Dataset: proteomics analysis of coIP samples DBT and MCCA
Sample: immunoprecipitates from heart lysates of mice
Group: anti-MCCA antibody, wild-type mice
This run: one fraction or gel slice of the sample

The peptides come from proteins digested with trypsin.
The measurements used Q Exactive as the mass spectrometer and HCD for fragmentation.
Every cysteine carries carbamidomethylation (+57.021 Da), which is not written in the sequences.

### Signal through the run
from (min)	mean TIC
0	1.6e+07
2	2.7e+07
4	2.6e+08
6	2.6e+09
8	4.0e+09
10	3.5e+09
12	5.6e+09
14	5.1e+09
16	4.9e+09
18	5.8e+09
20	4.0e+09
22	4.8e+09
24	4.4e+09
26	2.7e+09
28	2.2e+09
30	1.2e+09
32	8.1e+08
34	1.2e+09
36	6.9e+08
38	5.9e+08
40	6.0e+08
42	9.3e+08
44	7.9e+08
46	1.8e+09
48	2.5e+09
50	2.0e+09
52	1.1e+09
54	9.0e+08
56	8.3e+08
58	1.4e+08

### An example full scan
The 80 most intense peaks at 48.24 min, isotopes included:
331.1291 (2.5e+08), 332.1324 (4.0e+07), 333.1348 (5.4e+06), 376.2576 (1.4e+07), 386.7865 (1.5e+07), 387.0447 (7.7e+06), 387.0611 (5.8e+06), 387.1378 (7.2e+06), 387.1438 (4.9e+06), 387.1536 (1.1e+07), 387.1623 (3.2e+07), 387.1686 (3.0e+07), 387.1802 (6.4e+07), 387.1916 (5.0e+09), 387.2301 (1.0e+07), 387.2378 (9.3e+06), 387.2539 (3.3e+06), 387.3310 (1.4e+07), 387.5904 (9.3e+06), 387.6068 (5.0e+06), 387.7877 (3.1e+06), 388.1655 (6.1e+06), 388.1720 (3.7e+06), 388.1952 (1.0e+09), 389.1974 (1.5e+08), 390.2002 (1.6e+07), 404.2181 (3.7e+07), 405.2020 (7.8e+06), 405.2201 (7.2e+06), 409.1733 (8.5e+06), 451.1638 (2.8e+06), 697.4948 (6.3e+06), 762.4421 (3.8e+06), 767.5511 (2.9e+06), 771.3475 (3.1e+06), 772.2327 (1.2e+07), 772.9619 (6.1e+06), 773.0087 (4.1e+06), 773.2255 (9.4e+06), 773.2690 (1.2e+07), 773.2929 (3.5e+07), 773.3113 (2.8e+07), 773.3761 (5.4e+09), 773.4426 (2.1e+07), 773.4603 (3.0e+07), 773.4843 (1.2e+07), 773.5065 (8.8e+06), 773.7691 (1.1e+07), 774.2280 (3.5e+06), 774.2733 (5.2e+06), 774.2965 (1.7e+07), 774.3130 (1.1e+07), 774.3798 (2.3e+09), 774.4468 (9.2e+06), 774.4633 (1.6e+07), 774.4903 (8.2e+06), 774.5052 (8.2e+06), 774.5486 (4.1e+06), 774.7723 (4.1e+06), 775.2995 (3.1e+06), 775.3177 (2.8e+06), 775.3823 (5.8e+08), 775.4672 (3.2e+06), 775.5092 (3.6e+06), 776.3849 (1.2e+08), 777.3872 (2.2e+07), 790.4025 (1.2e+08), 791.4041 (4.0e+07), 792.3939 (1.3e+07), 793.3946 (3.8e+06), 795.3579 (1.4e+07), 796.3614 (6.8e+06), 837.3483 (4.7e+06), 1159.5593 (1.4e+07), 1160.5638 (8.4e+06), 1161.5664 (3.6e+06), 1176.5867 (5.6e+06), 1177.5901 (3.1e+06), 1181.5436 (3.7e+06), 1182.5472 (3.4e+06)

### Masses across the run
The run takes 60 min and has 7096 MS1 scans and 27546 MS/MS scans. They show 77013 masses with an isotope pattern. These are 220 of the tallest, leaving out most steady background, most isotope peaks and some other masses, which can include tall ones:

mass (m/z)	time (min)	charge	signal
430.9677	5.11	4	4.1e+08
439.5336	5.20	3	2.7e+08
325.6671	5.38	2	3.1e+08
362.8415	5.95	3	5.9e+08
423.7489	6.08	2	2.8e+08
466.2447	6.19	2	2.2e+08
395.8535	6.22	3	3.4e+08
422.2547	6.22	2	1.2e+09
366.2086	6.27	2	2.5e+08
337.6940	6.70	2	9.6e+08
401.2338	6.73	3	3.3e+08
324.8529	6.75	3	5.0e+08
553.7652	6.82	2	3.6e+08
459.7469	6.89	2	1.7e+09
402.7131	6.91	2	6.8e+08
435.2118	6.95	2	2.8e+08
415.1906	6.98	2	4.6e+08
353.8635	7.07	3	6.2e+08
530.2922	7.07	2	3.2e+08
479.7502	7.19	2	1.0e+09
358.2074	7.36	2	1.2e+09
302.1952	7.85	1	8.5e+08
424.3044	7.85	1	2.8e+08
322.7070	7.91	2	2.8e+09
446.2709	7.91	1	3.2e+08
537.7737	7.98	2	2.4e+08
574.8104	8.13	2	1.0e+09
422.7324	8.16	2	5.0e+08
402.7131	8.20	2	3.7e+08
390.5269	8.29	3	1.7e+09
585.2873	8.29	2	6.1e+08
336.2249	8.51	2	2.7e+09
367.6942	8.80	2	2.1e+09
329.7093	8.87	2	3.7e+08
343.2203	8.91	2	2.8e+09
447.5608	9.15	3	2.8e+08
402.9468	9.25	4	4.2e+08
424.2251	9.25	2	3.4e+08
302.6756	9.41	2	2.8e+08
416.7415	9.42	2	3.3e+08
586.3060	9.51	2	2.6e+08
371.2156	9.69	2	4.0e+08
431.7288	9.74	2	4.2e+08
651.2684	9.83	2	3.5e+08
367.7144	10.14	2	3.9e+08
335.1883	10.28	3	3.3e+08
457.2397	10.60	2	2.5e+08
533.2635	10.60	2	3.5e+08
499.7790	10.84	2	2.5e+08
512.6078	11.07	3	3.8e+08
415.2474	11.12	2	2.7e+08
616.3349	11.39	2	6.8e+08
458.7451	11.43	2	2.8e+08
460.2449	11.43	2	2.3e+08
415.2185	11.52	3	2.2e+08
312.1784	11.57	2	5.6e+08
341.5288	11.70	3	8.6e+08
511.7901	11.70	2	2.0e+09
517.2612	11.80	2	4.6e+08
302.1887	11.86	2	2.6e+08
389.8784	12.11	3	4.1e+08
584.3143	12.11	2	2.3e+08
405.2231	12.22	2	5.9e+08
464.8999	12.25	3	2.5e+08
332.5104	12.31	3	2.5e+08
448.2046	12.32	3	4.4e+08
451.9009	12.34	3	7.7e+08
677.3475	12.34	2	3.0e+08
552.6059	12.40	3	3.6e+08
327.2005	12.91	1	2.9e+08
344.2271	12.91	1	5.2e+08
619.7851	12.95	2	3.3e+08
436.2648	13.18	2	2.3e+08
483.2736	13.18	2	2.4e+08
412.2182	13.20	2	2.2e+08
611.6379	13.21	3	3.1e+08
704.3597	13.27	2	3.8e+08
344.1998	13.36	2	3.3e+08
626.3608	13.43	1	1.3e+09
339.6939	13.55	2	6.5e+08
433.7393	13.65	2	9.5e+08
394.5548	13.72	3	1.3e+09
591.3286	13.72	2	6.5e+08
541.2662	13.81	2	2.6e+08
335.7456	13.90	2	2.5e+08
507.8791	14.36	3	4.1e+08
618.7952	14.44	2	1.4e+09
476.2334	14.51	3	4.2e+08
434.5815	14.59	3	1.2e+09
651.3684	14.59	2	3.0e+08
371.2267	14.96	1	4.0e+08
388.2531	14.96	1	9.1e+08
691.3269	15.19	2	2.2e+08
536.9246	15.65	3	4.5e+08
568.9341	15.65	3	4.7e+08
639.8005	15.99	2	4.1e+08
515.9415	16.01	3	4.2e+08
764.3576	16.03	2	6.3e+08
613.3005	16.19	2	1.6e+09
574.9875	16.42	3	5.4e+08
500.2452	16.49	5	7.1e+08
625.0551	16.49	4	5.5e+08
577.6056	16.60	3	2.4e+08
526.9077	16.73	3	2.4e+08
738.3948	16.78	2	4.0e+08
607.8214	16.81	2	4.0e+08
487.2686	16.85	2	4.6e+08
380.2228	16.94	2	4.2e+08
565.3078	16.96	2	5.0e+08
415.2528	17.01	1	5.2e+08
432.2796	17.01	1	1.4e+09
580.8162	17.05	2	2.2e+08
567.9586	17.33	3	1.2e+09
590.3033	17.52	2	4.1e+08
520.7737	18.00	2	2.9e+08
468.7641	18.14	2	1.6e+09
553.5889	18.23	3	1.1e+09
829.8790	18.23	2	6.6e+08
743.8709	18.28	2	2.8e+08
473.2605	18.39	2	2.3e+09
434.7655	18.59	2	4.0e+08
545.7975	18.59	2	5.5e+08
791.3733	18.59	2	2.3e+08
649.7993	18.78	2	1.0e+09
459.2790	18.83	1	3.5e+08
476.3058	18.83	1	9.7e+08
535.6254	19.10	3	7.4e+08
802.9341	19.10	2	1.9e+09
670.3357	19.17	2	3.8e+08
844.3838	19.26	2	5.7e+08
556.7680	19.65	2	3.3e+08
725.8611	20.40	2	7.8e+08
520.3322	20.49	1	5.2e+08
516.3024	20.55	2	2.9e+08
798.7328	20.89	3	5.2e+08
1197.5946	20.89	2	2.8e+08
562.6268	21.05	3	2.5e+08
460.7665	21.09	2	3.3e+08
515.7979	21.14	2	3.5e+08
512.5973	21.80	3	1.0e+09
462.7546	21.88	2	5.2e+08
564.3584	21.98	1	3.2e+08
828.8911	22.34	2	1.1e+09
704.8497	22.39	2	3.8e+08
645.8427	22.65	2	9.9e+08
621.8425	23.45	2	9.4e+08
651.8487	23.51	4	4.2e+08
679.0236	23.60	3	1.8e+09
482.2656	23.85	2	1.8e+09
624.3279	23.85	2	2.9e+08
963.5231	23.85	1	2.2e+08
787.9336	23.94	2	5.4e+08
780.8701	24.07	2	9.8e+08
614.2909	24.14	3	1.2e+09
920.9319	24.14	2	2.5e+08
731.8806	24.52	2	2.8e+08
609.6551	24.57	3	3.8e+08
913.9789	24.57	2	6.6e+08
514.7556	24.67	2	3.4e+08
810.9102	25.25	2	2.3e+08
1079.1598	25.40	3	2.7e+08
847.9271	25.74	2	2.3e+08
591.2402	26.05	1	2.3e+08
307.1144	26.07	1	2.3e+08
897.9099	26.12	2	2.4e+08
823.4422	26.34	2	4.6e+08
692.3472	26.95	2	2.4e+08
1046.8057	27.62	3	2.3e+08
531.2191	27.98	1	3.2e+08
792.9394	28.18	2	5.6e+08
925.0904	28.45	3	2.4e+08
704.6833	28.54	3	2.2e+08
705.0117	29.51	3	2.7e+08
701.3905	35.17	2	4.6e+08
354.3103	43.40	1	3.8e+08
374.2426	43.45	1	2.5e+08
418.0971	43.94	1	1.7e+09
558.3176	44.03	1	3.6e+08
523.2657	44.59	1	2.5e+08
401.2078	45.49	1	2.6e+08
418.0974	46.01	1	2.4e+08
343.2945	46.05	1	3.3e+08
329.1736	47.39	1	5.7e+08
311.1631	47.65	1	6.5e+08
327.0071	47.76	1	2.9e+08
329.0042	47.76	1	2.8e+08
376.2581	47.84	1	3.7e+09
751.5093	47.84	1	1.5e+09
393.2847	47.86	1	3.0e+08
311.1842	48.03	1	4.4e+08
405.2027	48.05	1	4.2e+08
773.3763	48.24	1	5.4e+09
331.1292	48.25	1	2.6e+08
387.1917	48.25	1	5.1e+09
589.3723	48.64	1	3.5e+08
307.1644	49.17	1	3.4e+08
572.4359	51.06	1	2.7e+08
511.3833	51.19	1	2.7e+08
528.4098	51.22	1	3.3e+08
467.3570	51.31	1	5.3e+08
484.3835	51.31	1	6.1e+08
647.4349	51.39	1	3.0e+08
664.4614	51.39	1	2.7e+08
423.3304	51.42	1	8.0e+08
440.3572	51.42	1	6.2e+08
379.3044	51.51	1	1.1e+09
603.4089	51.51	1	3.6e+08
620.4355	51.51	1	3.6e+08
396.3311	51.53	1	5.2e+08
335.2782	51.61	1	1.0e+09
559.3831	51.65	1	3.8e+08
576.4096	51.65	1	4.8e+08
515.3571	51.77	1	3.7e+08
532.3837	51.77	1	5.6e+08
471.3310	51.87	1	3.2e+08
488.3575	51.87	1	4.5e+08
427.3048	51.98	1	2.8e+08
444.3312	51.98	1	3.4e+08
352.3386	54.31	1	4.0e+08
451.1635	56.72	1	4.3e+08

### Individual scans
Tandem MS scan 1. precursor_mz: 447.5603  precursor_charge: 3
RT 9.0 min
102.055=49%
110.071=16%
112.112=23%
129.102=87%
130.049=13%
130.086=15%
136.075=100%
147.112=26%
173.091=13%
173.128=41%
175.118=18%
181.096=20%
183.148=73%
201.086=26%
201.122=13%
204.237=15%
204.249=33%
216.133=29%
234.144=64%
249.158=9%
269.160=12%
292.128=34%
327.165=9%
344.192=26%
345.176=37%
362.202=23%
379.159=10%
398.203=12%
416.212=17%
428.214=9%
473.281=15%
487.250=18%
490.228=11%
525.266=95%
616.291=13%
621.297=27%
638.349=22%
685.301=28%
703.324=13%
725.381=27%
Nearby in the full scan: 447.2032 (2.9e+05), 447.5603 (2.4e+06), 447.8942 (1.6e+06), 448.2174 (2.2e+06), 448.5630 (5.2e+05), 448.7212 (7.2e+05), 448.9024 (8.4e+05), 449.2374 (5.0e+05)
Putative IDs:
  SKAEAESLYQSK (0.99)
Fragment ions: imm E 102.055, y1-H2O 129.102, y1-NH3 130.086, imm Y 136.075, y1 147.112, y3-NH3(2+) 173.091, internal SL-CO 173.128, internal AE 201.086, internal SL 201.122, b2 216.133, y2 234.144, b3-H2O 269.160, internal YQ 292.128, y3-H2O 344.192, y3-NH3 345.176, y3 362.202, internal YQS 379.159, b4-H2O 398.203, b4 416.212, b5 487.250, y4 525.266, b6 616.291, y5 638.349, b7 703.324, y6 725.381

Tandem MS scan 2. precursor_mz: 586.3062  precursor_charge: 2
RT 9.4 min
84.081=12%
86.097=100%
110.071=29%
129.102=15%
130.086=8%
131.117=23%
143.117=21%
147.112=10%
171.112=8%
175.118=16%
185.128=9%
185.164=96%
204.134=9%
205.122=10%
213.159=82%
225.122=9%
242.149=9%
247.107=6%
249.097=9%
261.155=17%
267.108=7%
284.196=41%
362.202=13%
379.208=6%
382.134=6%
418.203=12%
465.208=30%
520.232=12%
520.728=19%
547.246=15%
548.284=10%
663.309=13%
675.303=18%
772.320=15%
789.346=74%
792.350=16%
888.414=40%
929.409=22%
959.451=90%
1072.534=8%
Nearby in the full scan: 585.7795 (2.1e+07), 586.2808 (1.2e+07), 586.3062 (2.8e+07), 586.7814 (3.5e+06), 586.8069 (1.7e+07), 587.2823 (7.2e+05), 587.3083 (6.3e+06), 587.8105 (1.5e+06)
Putative IDs:
  VLAVNQENER (0.99)
Fragment ions: imm L/I 86.097, internal AV-CO 143.117, internal AV 171.112, y1 175.118, internal LA 185.128, a2 185.164, b2 213.159, b3 284.196, y3 418.203, y4 547.246, y5 675.303, y6-NH3 772.320, y6 789.346, y7 888.414, y8 959.451, y9 1072.534

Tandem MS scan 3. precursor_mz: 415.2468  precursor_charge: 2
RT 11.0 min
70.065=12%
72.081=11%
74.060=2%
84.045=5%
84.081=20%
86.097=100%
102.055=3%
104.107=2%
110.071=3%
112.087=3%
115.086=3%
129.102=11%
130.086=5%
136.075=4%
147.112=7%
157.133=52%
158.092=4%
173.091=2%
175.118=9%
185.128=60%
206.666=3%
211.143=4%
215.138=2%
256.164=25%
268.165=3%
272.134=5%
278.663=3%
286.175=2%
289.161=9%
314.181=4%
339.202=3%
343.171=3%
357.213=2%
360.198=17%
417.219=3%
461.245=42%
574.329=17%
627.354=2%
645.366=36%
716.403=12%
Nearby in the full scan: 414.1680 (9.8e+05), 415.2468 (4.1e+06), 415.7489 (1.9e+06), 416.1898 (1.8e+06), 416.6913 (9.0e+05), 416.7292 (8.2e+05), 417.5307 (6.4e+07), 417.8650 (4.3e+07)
Putative IDs:
  LAALTAGGR (0.99)
Fragment ions: imm T 74.060, imm L/I 86.097, imm R-NH3 112.087, a2 157.133, y1-NH3 158.092, internal TA 173.091, y1 175.118, b2 185.128, internal LT 215.138, b3 256.164, internal ALT-H2O 268.165, y3-NH3 272.134, y6-H2O(2+) 278.663, internal ALT 286.175, y3 289.161, y7-H2O(2+) 314.181, y4-NH3 343.171, internal AALT 357.213, y4 360.198, y5 461.245, y6 574.329, y7-H2O 627.354, y7 645.366, y8 716.403

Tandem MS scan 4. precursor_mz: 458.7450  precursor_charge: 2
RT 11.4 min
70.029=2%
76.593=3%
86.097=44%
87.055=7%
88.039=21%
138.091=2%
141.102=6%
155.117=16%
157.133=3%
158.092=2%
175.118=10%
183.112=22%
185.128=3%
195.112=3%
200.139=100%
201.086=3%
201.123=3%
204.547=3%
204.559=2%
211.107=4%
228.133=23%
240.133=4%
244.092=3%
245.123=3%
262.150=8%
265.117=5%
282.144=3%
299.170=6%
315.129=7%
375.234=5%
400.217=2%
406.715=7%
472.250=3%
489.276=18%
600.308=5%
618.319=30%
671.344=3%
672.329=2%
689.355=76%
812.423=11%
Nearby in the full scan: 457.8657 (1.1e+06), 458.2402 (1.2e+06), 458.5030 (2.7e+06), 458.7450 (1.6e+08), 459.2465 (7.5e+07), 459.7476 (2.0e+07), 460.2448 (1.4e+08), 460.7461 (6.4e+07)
Putative IDs:
  NLAENISR (0.99)
Fragment ions: imm L/I 86.097, a1 87.055, internal LA-CO 157.133, y1-NH3 158.092, y1 175.118, internal IS-H2O 183.112, internal LA 185.128, a2 200.139, internal AE 201.086, internal IS 201.123, b2-NH3 211.107, b2 228.133, internal EN 244.092, y2-NH3 245.123, y2 262.150, b3-NH3 282.144, b3 299.170, internal AEN 315.129, y3 375.234, y4-NH3 472.250, y4 489.276, y5-H2O 600.308, y5 618.319, y6-H2O 671.344, y6-NH3 672.329, y6 689.355

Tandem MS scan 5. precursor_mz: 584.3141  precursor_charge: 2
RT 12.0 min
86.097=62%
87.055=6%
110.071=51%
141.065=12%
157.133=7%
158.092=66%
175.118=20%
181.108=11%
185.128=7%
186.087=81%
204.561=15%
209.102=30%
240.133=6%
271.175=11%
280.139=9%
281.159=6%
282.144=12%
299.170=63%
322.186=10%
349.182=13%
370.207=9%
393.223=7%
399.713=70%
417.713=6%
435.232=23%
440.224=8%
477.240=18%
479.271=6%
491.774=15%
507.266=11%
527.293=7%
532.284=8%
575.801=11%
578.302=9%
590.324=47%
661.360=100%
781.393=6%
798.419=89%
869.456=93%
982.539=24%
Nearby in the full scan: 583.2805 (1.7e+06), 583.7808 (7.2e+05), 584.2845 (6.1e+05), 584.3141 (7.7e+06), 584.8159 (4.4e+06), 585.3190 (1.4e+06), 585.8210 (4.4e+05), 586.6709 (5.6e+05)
Putative IDs:
  NALAHALQSSR (0.99)
Fragment ions: imm L/I 86.097, a1 87.055, imm H 110.071, internal AL-CO 157.133, a2 158.092, y1 175.118, internal AH-CO 181.108, internal AL 185.128, b2 186.087, internal AH 209.102, a3 271.175, internal AHA 280.139, b3-H2O 281.159, b3-NH3 282.144, b3 299.170, internal LAH 322.186, y3 349.182, b4 370.207, internal ALAH 393.223, y7(2+) 399.713, y8(2+) 435.232, y4 477.240, a5 479.271, y9(2+) 491.774, b5 507.266, y10(2+) 527.293, parent-NH3(2+) 575.801, b6 578.302, y5 590.324, y6 661.360, y7-NH3 781.393, y7 798.419, y8 869.456, y9 982.539

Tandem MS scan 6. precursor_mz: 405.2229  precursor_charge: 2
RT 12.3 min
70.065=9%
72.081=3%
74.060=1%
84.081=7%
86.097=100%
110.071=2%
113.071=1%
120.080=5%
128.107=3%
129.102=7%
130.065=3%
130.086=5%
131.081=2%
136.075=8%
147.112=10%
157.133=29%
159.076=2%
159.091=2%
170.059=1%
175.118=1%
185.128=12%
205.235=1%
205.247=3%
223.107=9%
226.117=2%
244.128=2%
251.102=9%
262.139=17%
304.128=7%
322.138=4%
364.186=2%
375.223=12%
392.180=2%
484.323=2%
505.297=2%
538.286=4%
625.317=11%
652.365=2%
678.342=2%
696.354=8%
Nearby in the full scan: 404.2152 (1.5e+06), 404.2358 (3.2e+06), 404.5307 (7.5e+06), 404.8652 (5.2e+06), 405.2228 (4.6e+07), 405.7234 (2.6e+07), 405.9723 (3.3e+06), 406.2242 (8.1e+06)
Putative IDs:
  LASYLDK (0.99)
Fragment ions: imm K-NH3 84.081, imm L/I 86.097, y1-H2O 129.102, y1-NH3 130.086, internal AS-CO 131.081, imm Y 136.075, y1 147.112, a2 157.133, internal AS 159.076, b2 185.128, internal SY-CO 223.107, y2-H2O 244.128, internal SY 251.102, y2 262.139, internal ASY-H2O 304.128, internal ASY 322.138, internal SYL 364.186, y3 375.223, internal YLD 392.180, y4 538.286, y5 625.317, y6-H2O 678.342, y6 696.354

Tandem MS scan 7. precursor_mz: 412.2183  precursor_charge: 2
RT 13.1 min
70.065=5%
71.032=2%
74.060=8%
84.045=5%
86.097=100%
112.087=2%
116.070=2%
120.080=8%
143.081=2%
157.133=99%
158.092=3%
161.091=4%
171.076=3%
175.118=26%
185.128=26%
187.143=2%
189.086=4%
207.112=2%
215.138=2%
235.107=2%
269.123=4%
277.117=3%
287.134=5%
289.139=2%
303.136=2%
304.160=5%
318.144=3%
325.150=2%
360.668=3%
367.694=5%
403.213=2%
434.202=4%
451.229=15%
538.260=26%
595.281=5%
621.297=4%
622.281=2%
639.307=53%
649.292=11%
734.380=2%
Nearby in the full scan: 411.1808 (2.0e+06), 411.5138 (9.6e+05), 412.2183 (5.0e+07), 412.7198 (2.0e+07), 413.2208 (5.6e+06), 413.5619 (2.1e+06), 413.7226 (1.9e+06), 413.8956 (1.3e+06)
Putative IDs:
  ALTSFER (0.99)
Fragment ions: imm T 74.060, imm E-H2O 84.045, imm L/I 86.097, imm R-NH3 112.087, imm F 120.080, a2 157.133, y1-NH3 158.092, internal TS-CO 161.091, internal TS-H2O 171.076, y1 175.118, b2 185.128, internal LT-CO 187.143, internal TS 189.086, internal SF-CO 207.112, internal LT 215.138, internal SF 235.107, internal FE 277.117, y2-NH3 287.134, y2 304.160, y6-H2O(2+) 367.694, parent-H2O(2+) 403.213, y3-NH3 434.202, y3 451.229, y4 538.260, y5-H2O 621.297, y5-NH3 622.281, y5 639.307, y6-H2O 734.380

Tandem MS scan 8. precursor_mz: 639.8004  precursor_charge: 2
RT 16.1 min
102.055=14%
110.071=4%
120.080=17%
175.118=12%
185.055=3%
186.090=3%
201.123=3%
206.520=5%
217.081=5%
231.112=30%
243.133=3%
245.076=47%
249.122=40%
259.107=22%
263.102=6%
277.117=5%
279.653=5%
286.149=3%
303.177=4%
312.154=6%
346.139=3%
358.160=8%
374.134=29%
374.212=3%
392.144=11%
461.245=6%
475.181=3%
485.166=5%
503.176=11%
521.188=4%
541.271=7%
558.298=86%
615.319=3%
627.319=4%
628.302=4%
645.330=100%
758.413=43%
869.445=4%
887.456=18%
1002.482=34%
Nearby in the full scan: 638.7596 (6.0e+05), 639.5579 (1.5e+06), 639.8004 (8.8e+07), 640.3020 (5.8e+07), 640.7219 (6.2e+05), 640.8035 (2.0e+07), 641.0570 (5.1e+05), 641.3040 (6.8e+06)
Putative IDs:
  EFDELSPSAQR (0.99)
Fragment ions: a1 102.055, imm F 120.080, y1 175.118, internal LS 201.123, internal DE-CO 217.081, internal EL 243.133, internal DE 245.076, a2 249.122, b2-H2O 259.107, internal FD 263.102, b2 277.117, y5(2+) 279.653, y2-NH3 286.149, y2 303.177, internal DEL 358.160, b3-H2O 374.134, y3 374.212, b3 392.144, y4 461.245, b4-H2O 503.176, b4 521.188, y5-NH3 541.271, y5 558.298, y6-H2O 627.319, y6-NH3 628.302, y6 645.330, y7 758.413, y8-H2O 869.445, y8 887.456, y9 1002.482

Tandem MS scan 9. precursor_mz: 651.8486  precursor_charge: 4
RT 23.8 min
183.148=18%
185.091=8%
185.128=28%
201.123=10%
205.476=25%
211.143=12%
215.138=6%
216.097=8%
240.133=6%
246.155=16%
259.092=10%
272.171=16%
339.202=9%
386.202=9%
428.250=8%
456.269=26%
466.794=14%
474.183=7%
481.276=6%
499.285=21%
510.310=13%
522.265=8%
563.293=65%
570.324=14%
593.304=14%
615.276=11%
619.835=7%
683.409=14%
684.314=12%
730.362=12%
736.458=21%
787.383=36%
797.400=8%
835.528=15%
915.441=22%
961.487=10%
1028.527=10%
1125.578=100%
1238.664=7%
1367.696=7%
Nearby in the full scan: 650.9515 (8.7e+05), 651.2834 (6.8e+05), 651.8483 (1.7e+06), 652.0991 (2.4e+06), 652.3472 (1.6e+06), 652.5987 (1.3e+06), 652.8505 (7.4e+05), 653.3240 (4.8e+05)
Putative IDs:
  IAAGEKIPLSQEEIPLQGHAFEAR (0.99)
Fragment ions: internal IP-CO 183.148, b2 185.128, internal LS 201.123, internal IP 211.143, internal SQ 216.097, y2 246.155, internal EE 259.092, internal PLQ 339.202, internal AGEK 386.202, internal GEKI 428.250, internal SQEE 474.183, y4 522.265, y10(2+) 563.293, b6 570.324, y5 593.304, y11(2+) 619.835, b7 683.409, internal PLSQEE 684.314, y6 730.362, y7 787.383, y8 915.441, y17(2+) 961.487, y9 1028.527, y10 1125.578, y11 1238.664, y12 1367.696

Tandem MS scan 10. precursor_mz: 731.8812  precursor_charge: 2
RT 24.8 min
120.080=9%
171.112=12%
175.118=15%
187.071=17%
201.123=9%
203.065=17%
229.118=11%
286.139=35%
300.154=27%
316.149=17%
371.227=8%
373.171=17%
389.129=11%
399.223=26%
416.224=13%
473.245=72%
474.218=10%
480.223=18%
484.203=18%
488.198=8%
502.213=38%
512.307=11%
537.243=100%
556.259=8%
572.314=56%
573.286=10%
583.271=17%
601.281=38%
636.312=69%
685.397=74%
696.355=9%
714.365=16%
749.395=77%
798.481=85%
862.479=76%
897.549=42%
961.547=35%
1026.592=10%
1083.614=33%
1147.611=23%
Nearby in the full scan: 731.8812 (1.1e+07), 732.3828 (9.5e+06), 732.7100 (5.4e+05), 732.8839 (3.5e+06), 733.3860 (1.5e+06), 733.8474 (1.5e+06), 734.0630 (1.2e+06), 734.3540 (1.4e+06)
Putative IDs:
  SDIGEVILVGGM[+15.9949]TR (0.99)
Fragment ions: internal IG 171.112, y1 175.118, internal GE 187.071, internal DI-CO 201.123, b2 203.065, internal DI 229.118, internal DIG 286.139, internal IGE 300.154, b3 316.149, b4 373.171, internal IGEV 399.223, y4-CH4SO 416.224, y5-CH4SO 473.245, a5 474.218, y4 480.223, b5-H2O 484.203, b5 502.213, y5 537.243, y6-CH4SO 572.314, a6 573.286, b6-H2O 583.271, b6 601.281, y6 636.312, y7-CH4SO 685.397, b7-H2O 696.355, b7 714.365, y7 749.395, y8-CH4SO 798.481, y8 862.479, y9-CH4SO 897.549, y9 961.547, y10-CH4SO 1026.592, y11-CH4SO 1083.614, y11 1147.611

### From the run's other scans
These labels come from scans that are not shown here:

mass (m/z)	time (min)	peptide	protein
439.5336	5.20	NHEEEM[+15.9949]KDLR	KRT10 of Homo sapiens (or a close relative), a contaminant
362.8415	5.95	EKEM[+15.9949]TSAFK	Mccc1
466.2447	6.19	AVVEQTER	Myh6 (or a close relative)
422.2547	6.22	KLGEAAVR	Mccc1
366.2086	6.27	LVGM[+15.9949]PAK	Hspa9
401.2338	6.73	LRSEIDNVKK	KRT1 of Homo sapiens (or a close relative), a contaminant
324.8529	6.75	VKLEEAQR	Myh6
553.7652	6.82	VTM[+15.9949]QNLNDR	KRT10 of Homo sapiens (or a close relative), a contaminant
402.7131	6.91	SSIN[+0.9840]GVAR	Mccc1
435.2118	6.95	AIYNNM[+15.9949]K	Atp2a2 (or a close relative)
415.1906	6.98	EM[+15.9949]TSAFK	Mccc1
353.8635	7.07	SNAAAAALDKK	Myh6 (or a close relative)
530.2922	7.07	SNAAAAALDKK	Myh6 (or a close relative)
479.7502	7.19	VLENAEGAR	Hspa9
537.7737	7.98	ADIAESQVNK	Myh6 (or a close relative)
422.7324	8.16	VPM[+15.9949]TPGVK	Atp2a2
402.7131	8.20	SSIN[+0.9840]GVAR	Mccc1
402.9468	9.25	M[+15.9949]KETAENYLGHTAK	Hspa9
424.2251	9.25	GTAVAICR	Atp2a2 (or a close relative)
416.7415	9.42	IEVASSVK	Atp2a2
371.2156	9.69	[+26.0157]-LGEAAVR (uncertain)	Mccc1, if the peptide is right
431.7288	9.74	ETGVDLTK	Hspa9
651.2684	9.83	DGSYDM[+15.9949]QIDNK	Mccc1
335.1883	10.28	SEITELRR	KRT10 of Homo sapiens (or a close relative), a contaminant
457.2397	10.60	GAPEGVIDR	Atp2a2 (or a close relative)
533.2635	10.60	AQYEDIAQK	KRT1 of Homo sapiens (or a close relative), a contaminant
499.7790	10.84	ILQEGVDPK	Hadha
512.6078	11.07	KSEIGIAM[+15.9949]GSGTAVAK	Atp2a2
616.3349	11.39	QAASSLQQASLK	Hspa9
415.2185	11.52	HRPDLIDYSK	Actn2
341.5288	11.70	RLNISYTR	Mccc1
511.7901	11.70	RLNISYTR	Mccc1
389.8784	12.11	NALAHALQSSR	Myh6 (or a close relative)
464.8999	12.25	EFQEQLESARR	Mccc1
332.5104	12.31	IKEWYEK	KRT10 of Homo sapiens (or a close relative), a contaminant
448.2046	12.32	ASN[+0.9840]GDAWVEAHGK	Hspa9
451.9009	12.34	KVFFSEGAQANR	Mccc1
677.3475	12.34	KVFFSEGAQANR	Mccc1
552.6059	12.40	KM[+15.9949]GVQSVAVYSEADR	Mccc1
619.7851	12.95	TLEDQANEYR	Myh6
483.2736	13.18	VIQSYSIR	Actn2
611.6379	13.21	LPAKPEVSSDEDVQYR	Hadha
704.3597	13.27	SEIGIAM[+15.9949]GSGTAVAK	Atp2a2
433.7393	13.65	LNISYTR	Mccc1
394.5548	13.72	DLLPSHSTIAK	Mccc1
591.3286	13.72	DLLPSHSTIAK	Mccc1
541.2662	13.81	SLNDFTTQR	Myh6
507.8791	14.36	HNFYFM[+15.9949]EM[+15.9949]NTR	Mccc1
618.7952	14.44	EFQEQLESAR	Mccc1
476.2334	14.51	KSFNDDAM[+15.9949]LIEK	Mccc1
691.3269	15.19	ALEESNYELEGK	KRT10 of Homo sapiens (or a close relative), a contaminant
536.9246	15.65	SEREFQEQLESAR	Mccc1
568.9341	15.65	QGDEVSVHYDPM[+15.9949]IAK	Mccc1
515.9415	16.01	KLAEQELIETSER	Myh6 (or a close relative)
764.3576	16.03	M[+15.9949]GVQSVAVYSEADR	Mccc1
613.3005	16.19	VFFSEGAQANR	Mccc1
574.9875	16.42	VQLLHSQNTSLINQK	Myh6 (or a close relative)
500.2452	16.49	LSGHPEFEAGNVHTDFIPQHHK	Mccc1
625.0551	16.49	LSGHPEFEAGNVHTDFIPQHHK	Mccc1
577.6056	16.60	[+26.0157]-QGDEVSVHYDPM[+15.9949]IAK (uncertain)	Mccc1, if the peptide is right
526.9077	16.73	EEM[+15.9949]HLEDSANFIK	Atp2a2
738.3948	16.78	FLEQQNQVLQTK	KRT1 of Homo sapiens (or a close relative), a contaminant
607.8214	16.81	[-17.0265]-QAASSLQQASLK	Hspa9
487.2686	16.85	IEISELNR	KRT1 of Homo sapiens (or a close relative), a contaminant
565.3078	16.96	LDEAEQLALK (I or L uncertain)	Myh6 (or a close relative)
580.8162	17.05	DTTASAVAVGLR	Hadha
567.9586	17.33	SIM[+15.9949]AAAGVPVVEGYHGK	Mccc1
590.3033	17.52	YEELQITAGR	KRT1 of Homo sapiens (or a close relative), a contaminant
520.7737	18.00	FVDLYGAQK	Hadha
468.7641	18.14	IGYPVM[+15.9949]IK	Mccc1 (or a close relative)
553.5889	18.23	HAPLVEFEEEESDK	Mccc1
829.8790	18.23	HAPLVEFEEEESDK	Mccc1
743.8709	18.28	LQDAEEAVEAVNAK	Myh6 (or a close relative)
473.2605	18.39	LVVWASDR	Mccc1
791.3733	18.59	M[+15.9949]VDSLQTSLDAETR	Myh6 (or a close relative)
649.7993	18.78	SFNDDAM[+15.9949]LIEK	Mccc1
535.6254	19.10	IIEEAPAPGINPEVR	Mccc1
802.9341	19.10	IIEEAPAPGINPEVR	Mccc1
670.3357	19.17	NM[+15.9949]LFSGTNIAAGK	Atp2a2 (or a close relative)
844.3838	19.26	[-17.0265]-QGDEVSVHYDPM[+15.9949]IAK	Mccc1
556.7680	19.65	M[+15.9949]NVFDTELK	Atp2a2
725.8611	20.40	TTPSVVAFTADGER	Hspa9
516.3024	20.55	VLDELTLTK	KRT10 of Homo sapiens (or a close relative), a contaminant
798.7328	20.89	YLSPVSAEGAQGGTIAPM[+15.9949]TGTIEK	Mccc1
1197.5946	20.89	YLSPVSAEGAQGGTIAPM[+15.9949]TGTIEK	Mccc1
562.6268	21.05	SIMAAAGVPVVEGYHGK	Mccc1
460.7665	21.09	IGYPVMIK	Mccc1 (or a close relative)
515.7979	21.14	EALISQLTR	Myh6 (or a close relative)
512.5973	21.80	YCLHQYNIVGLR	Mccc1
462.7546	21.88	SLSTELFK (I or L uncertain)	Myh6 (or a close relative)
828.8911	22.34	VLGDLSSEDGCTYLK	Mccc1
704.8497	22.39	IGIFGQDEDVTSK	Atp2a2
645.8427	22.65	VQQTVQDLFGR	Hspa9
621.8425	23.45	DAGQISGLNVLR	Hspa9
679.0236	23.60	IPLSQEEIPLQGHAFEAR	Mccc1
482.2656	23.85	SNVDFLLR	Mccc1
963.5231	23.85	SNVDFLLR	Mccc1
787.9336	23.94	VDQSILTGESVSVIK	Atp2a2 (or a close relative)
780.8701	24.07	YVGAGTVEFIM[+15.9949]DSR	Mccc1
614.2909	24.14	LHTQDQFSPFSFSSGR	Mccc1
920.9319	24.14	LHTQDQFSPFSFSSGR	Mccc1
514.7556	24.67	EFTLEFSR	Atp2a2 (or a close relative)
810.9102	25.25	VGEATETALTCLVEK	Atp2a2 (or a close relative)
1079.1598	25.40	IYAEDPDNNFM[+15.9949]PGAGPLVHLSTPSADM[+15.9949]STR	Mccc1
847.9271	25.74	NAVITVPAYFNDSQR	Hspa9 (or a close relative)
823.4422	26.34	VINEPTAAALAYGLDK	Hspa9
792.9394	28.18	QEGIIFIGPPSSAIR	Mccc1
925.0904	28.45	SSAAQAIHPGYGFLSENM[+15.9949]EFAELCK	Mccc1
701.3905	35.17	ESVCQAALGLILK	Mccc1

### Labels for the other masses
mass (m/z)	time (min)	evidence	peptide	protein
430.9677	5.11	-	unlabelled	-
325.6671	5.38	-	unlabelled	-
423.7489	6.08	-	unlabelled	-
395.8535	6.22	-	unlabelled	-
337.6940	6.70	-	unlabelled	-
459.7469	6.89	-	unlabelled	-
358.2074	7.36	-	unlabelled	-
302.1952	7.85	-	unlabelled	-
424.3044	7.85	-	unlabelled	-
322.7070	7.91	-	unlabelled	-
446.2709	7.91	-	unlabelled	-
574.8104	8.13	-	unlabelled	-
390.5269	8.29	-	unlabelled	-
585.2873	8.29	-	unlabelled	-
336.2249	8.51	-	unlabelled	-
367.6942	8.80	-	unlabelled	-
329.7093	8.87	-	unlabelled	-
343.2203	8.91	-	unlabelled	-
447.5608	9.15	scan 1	SKAEAESLYQSK	KRT1 of Homo sapiens (or a close relative), a contaminant
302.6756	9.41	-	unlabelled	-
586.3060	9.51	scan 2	VLAVNQENER	Actn2
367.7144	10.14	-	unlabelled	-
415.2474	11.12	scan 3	LAALTAGGR	Cpt1b
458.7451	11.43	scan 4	NLAENISR	Pygm (or a close relative)
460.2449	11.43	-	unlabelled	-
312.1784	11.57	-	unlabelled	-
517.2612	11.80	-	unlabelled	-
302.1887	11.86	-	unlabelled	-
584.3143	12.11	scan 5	NALAHALQSSR	Myh6 (or a close relative)
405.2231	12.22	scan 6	LASYLDK	KRT10 of Homo sapiens (or a close relative), a contaminant
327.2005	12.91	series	probably an ethoxylated polymer, in a series 44.026 Da apart in neutral mass	-
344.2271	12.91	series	probably an ethoxylated polymer, in a series 44.026 Da apart in neutral mass	-
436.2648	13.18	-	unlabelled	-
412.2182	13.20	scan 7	ALTSFER	Hadha
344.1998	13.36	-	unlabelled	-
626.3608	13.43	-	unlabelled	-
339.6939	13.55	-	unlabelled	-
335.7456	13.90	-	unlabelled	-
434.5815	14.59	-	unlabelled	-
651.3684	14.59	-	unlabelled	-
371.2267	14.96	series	probably an ethoxylated polymer, in a series 44.026 Da apart in neutral mass	-
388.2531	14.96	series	probably an ethoxylated polymer, in a series 44.026 Da apart in neutral mass	-
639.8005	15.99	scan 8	EFDELSPSAQR	Atp2a2
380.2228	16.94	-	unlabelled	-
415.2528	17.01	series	probably an ethoxylated polymer, in a series 44.026 Da apart in neutral mass	-
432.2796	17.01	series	probably an ethoxylated polymer, in a series 44.026 Da apart in neutral mass	-
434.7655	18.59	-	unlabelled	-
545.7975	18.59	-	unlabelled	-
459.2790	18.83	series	probably an ethoxylated polymer, in a series 44.026 Da apart in neutral mass	-
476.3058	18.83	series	probably an ethoxylated polymer, in a series 44.026 Da apart in neutral mass	-
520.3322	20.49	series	probably an ethoxylated polymer, in a series 44.026 Da apart in neutral mass	-
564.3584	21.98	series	probably an ethoxylated polymer, in a series 44.026 Da apart in neutral mass	-
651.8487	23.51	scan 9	IAAGEKIPLSQEEIPLQGHAFEAR	Mccc1
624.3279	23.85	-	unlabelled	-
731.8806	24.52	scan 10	SDIGEVILVGGM[+15.9949]TR	Hspa9
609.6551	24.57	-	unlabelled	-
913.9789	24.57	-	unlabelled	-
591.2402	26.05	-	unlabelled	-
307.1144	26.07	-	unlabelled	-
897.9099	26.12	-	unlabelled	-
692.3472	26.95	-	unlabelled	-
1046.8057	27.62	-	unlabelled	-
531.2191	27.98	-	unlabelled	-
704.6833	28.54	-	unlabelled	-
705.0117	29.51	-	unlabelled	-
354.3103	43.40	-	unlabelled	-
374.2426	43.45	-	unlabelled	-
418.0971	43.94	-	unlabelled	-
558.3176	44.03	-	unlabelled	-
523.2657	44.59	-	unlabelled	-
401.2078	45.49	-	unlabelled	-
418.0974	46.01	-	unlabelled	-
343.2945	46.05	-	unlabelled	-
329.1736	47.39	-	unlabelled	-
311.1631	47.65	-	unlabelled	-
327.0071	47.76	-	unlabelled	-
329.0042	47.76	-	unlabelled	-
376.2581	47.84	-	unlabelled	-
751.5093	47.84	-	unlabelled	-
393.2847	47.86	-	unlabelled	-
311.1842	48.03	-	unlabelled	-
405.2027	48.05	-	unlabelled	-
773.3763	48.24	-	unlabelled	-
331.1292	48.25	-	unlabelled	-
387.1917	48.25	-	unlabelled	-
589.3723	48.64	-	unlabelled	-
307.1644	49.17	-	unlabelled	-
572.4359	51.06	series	probably an ethoxylated polymer, in a series 44.026 Da apart in neutral mass	-
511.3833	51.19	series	probably an ethoxylated polymer, in a series 44.026 Da apart in neutral mass	-
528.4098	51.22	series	probably an ethoxylated polymer, in a series 44.026 Da apart in neutral mass	-
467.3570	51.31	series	probably an ethoxylated polymer, in a series 44.026 Da apart in neutral mass	-
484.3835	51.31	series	probably an ethoxylated polymer, in a series 44.026 Da apart in neutral mass	-
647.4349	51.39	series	probably an ethoxylated polymer, in a series 44.026 Da apart in neutral mass	-
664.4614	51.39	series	probably an ethoxylated polymer, in a series 44.026 Da apart in neutral mass	-
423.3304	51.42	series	probably an ethoxylated polymer, in a series 44.026 Da apart in neutral mass	-
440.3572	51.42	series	probably an ethoxylated polymer, in a series 44.026 Da apart in neutral mass	-
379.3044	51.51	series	probably an ethoxylated polymer, in a series 44.026 Da apart in neutral mass	-
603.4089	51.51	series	probably an ethoxylated polymer, in a series 44.026 Da apart in neutral mass	-
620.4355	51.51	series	probably an ethoxylated polymer, in a series 44.026 Da apart in neutral mass	-
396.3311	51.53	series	probably an ethoxylated polymer, in a series 44.026 Da apart in neutral mass	-
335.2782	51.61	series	probably an ethoxylated polymer, in a series 44.026 Da apart in neutral mass	-
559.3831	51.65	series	probably an ethoxylated polymer, in a series 44.026 Da apart in neutral mass	-
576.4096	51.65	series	probably an ethoxylated polymer, in a series 44.026 Da apart in neutral mass	-
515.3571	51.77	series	probably an ethoxylated polymer, in a series 44.026 Da apart in neutral mass	-
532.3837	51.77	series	probably an ethoxylated polymer, in a series 44.026 Da apart in neutral mass	-
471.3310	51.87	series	probably an ethoxylated polymer, in a series 44.026 Da apart in neutral mass	-
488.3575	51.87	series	probably an ethoxylated polymer, in a series 44.026 Da apart in neutral mass	-
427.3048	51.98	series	probably an ethoxylated polymer, in a series 44.026 Da apart in neutral mass	-
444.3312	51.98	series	probably an ethoxylated polymer, in a series 44.026 Da apart in neutral mass	-
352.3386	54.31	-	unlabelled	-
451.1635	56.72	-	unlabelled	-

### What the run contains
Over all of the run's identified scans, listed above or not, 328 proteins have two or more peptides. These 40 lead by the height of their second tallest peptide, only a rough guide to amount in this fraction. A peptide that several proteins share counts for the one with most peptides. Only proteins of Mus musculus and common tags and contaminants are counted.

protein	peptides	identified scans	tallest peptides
Methylcrotonoyl-CoA carboxylase subunit alpha, mitochondrial (Mccc1, Q99MR8)	127	785	2.3e+09 2.0e+09 1.9e+09
Stress-70 protein, mitochondrial (Hspa9, P38647)	80	431	1.0e+09 9.9e+08 9.4e+08
Myosin-6 (Myh6, Q02566)	174	540	6.2e+08 5.4e+08 5.2e+08
Sarcoplasmic/endoplasmic reticulum calcium ATPase 2 (Atp2a2, O55143)	66	313	5.4e+08 5.0e+08 4.3e+08
Keratin, type I cytoskeletal 10 (KRT10, P13645, Homo sapiens), a common contaminant	36	101	5.9e+08 4.9e+08 3.6e+08
Keratin, type II cytoskeletal 1 (KRT1, P04264, Homo sapiens), a common contaminant	55	178	4.6e+08 4.1e+08 4.0e+08
Trifunctional enzyme subunit alpha, mitochondrial (Hadha, Q8BMS1)	37	115	3.1e+08 2.9e+08 2.5e+08
ADP/ATP translocase 1 (Slc25a4, P48962)	23	55	3.0e+08 2.9e+08 1.5e+08
Alpha-actinin-2 (Actn2, Q9JI91)	72	219	2.6e+08 2.4e+08 2.2e+08
Keratin, type II cytoskeletal 2 epidermal (KRT2, P35908, Homo sapiens), a common contaminant	40	86	2.3e+08 2.1e+08 2.0e+08
Immunoglobulin heavy constant gamma 2A (Ighg2a, P01865) (or a close relative)	15	57	2.2e+08 2.1e+08 9.6e+07
Heat shock cognate 71 kDa protein (Hspa8, P63017)	44	109	2.1e+08 1.9e+08 1.7e+08
Carnitine O-palmitoyltransferase 1, muscle isoform (Cpt1b, Q924X2)	36	103	2.7e+08 1.6e+08 1.3e+08
ATP synthase F(1) complex subunit alpha, mitochondrial (Atp5f1a, Q03265)	33	76	1.8e+08 1.5e+08 1.4e+08
Immunoglobulin heavy constant mu (Ighm, P01872)	23	59	1.4e+08 1.4e+08 1.2e+08
Glycogen phosphorylase, muscle form (Pygm, Q9WUB3)	62	146	2.8e+08 1.3e+08 1.3e+08
Keratin, type I cytoskeletal 9 (KRT9, P35527, Homo sapiens), a common contaminant	34	79	2.1e+08 1.2e+08 8.6e+07
MICOS complex subunit Mic60 (Immt, Q8CAQ8)	61	107	1.0e+08 1.0e+08 9.0e+07
Actin, alpha cardiac muscle 1 (Actc1, P68033) (or a close relative)	19	40	1.3e+08 1.0e+08 9.3e+07
Heterogeneous nuclear ribonucleoprotein U (Hnrnpu, Q8VEK3)	28	51	1.2e+08 9.6e+07 8.4e+07
Albumin (ALB, P02769, Bos taurus), a common contaminant	38	59	1.1e+08 9.5e+07 7.1e+07
Aconitate hydratase, mitochondrial (Aco2, Q99KI0)	39	85	1.2e+08 9.4e+07 9.4e+07
Igk protein (Igk, Q58EU8)	4	14	9.6e+07 9.3e+07 2.2e+07
ATP-dependent 6-phosphofructokinase, muscle type (Pfkm, P47857)	34	73	1.2e+08 8.9e+07 7.0e+07
Glycogen phosphorylase, brain form (Pygb, Q8CI94)	37	72	9.0e+07 8.5e+07 8.3e+07
Endoplasmic reticulum chaperone BiP (Hspa5, P20029)	39	68	9.5e+07 8.5e+07 7.8e+07
RNA-binding protein EWS (Ewsr1, Q61545)	13	32	9.2e+07 6.6e+07 2.6e+07
Isocitrate dehydrogenase [NADP], mitochondrial (Idh2, P54071)	25	37	7.3e+07 6.4e+07 4.5e+07
3-ketoacyl-CoA thiolase, mitochondrial (Acaa2, Q8BWT1)	21	38	6.2e+07 6.1e+07 5.9e+07
BAG family molecular chaperone regulator 3 (Bag3, Q9JLV1)	34	54	7.6e+07 6.0e+07 5.1e+07
Protein-glutamine gamma-glutamyltransferase 2 (Tgm2, P21981)	31	49	1.0e+08 5.7e+07 5.3e+07
ATP synthase F(1) complex catalytic subunit beta, mitochondrial (Atp5f1b, P56480)	26	49	7.2e+07 5.0e+07 4.8e+07
Plakophilin-2 (Pkp2, Q9CQ73)	35	59	5.0e+07 4.9e+07 4.5e+07
LIM domain-binding protein 3 (Ldb3, Q9JKS4)	20	31	6.8e+07 4.9e+07 4.0e+07
Desmin (Des, P31001)	29	46	5.8e+07 4.8e+07 4.7e+07
Gelsolin (Gsn, P13020)	27	35	4.5e+07 4.5e+07 4.1e+07
Medium-chain specific acyl-CoA dehydrogenase, mitochondrial (Acadm, P45952)	17	19	4.7e+07 4.4e+07 2.7e+07
Methylcrotonoyl-CoA carboxylase beta chain, mitochondrial (Mccc2, Q3ULD5)	27	50	5.6e+07 4.1e+07 2.5e+07
Heterogeneous nuclear ribonucleoprotein U-like protein 1 (Hnrnpul1, Q8VDM6)	21	32	4.0e+07 3.7e+07 2.4e+07
Trypsin (P00761, Sus scrofa), a common contaminant	8	44	5.1e+09 3.6e+07 3.1e+07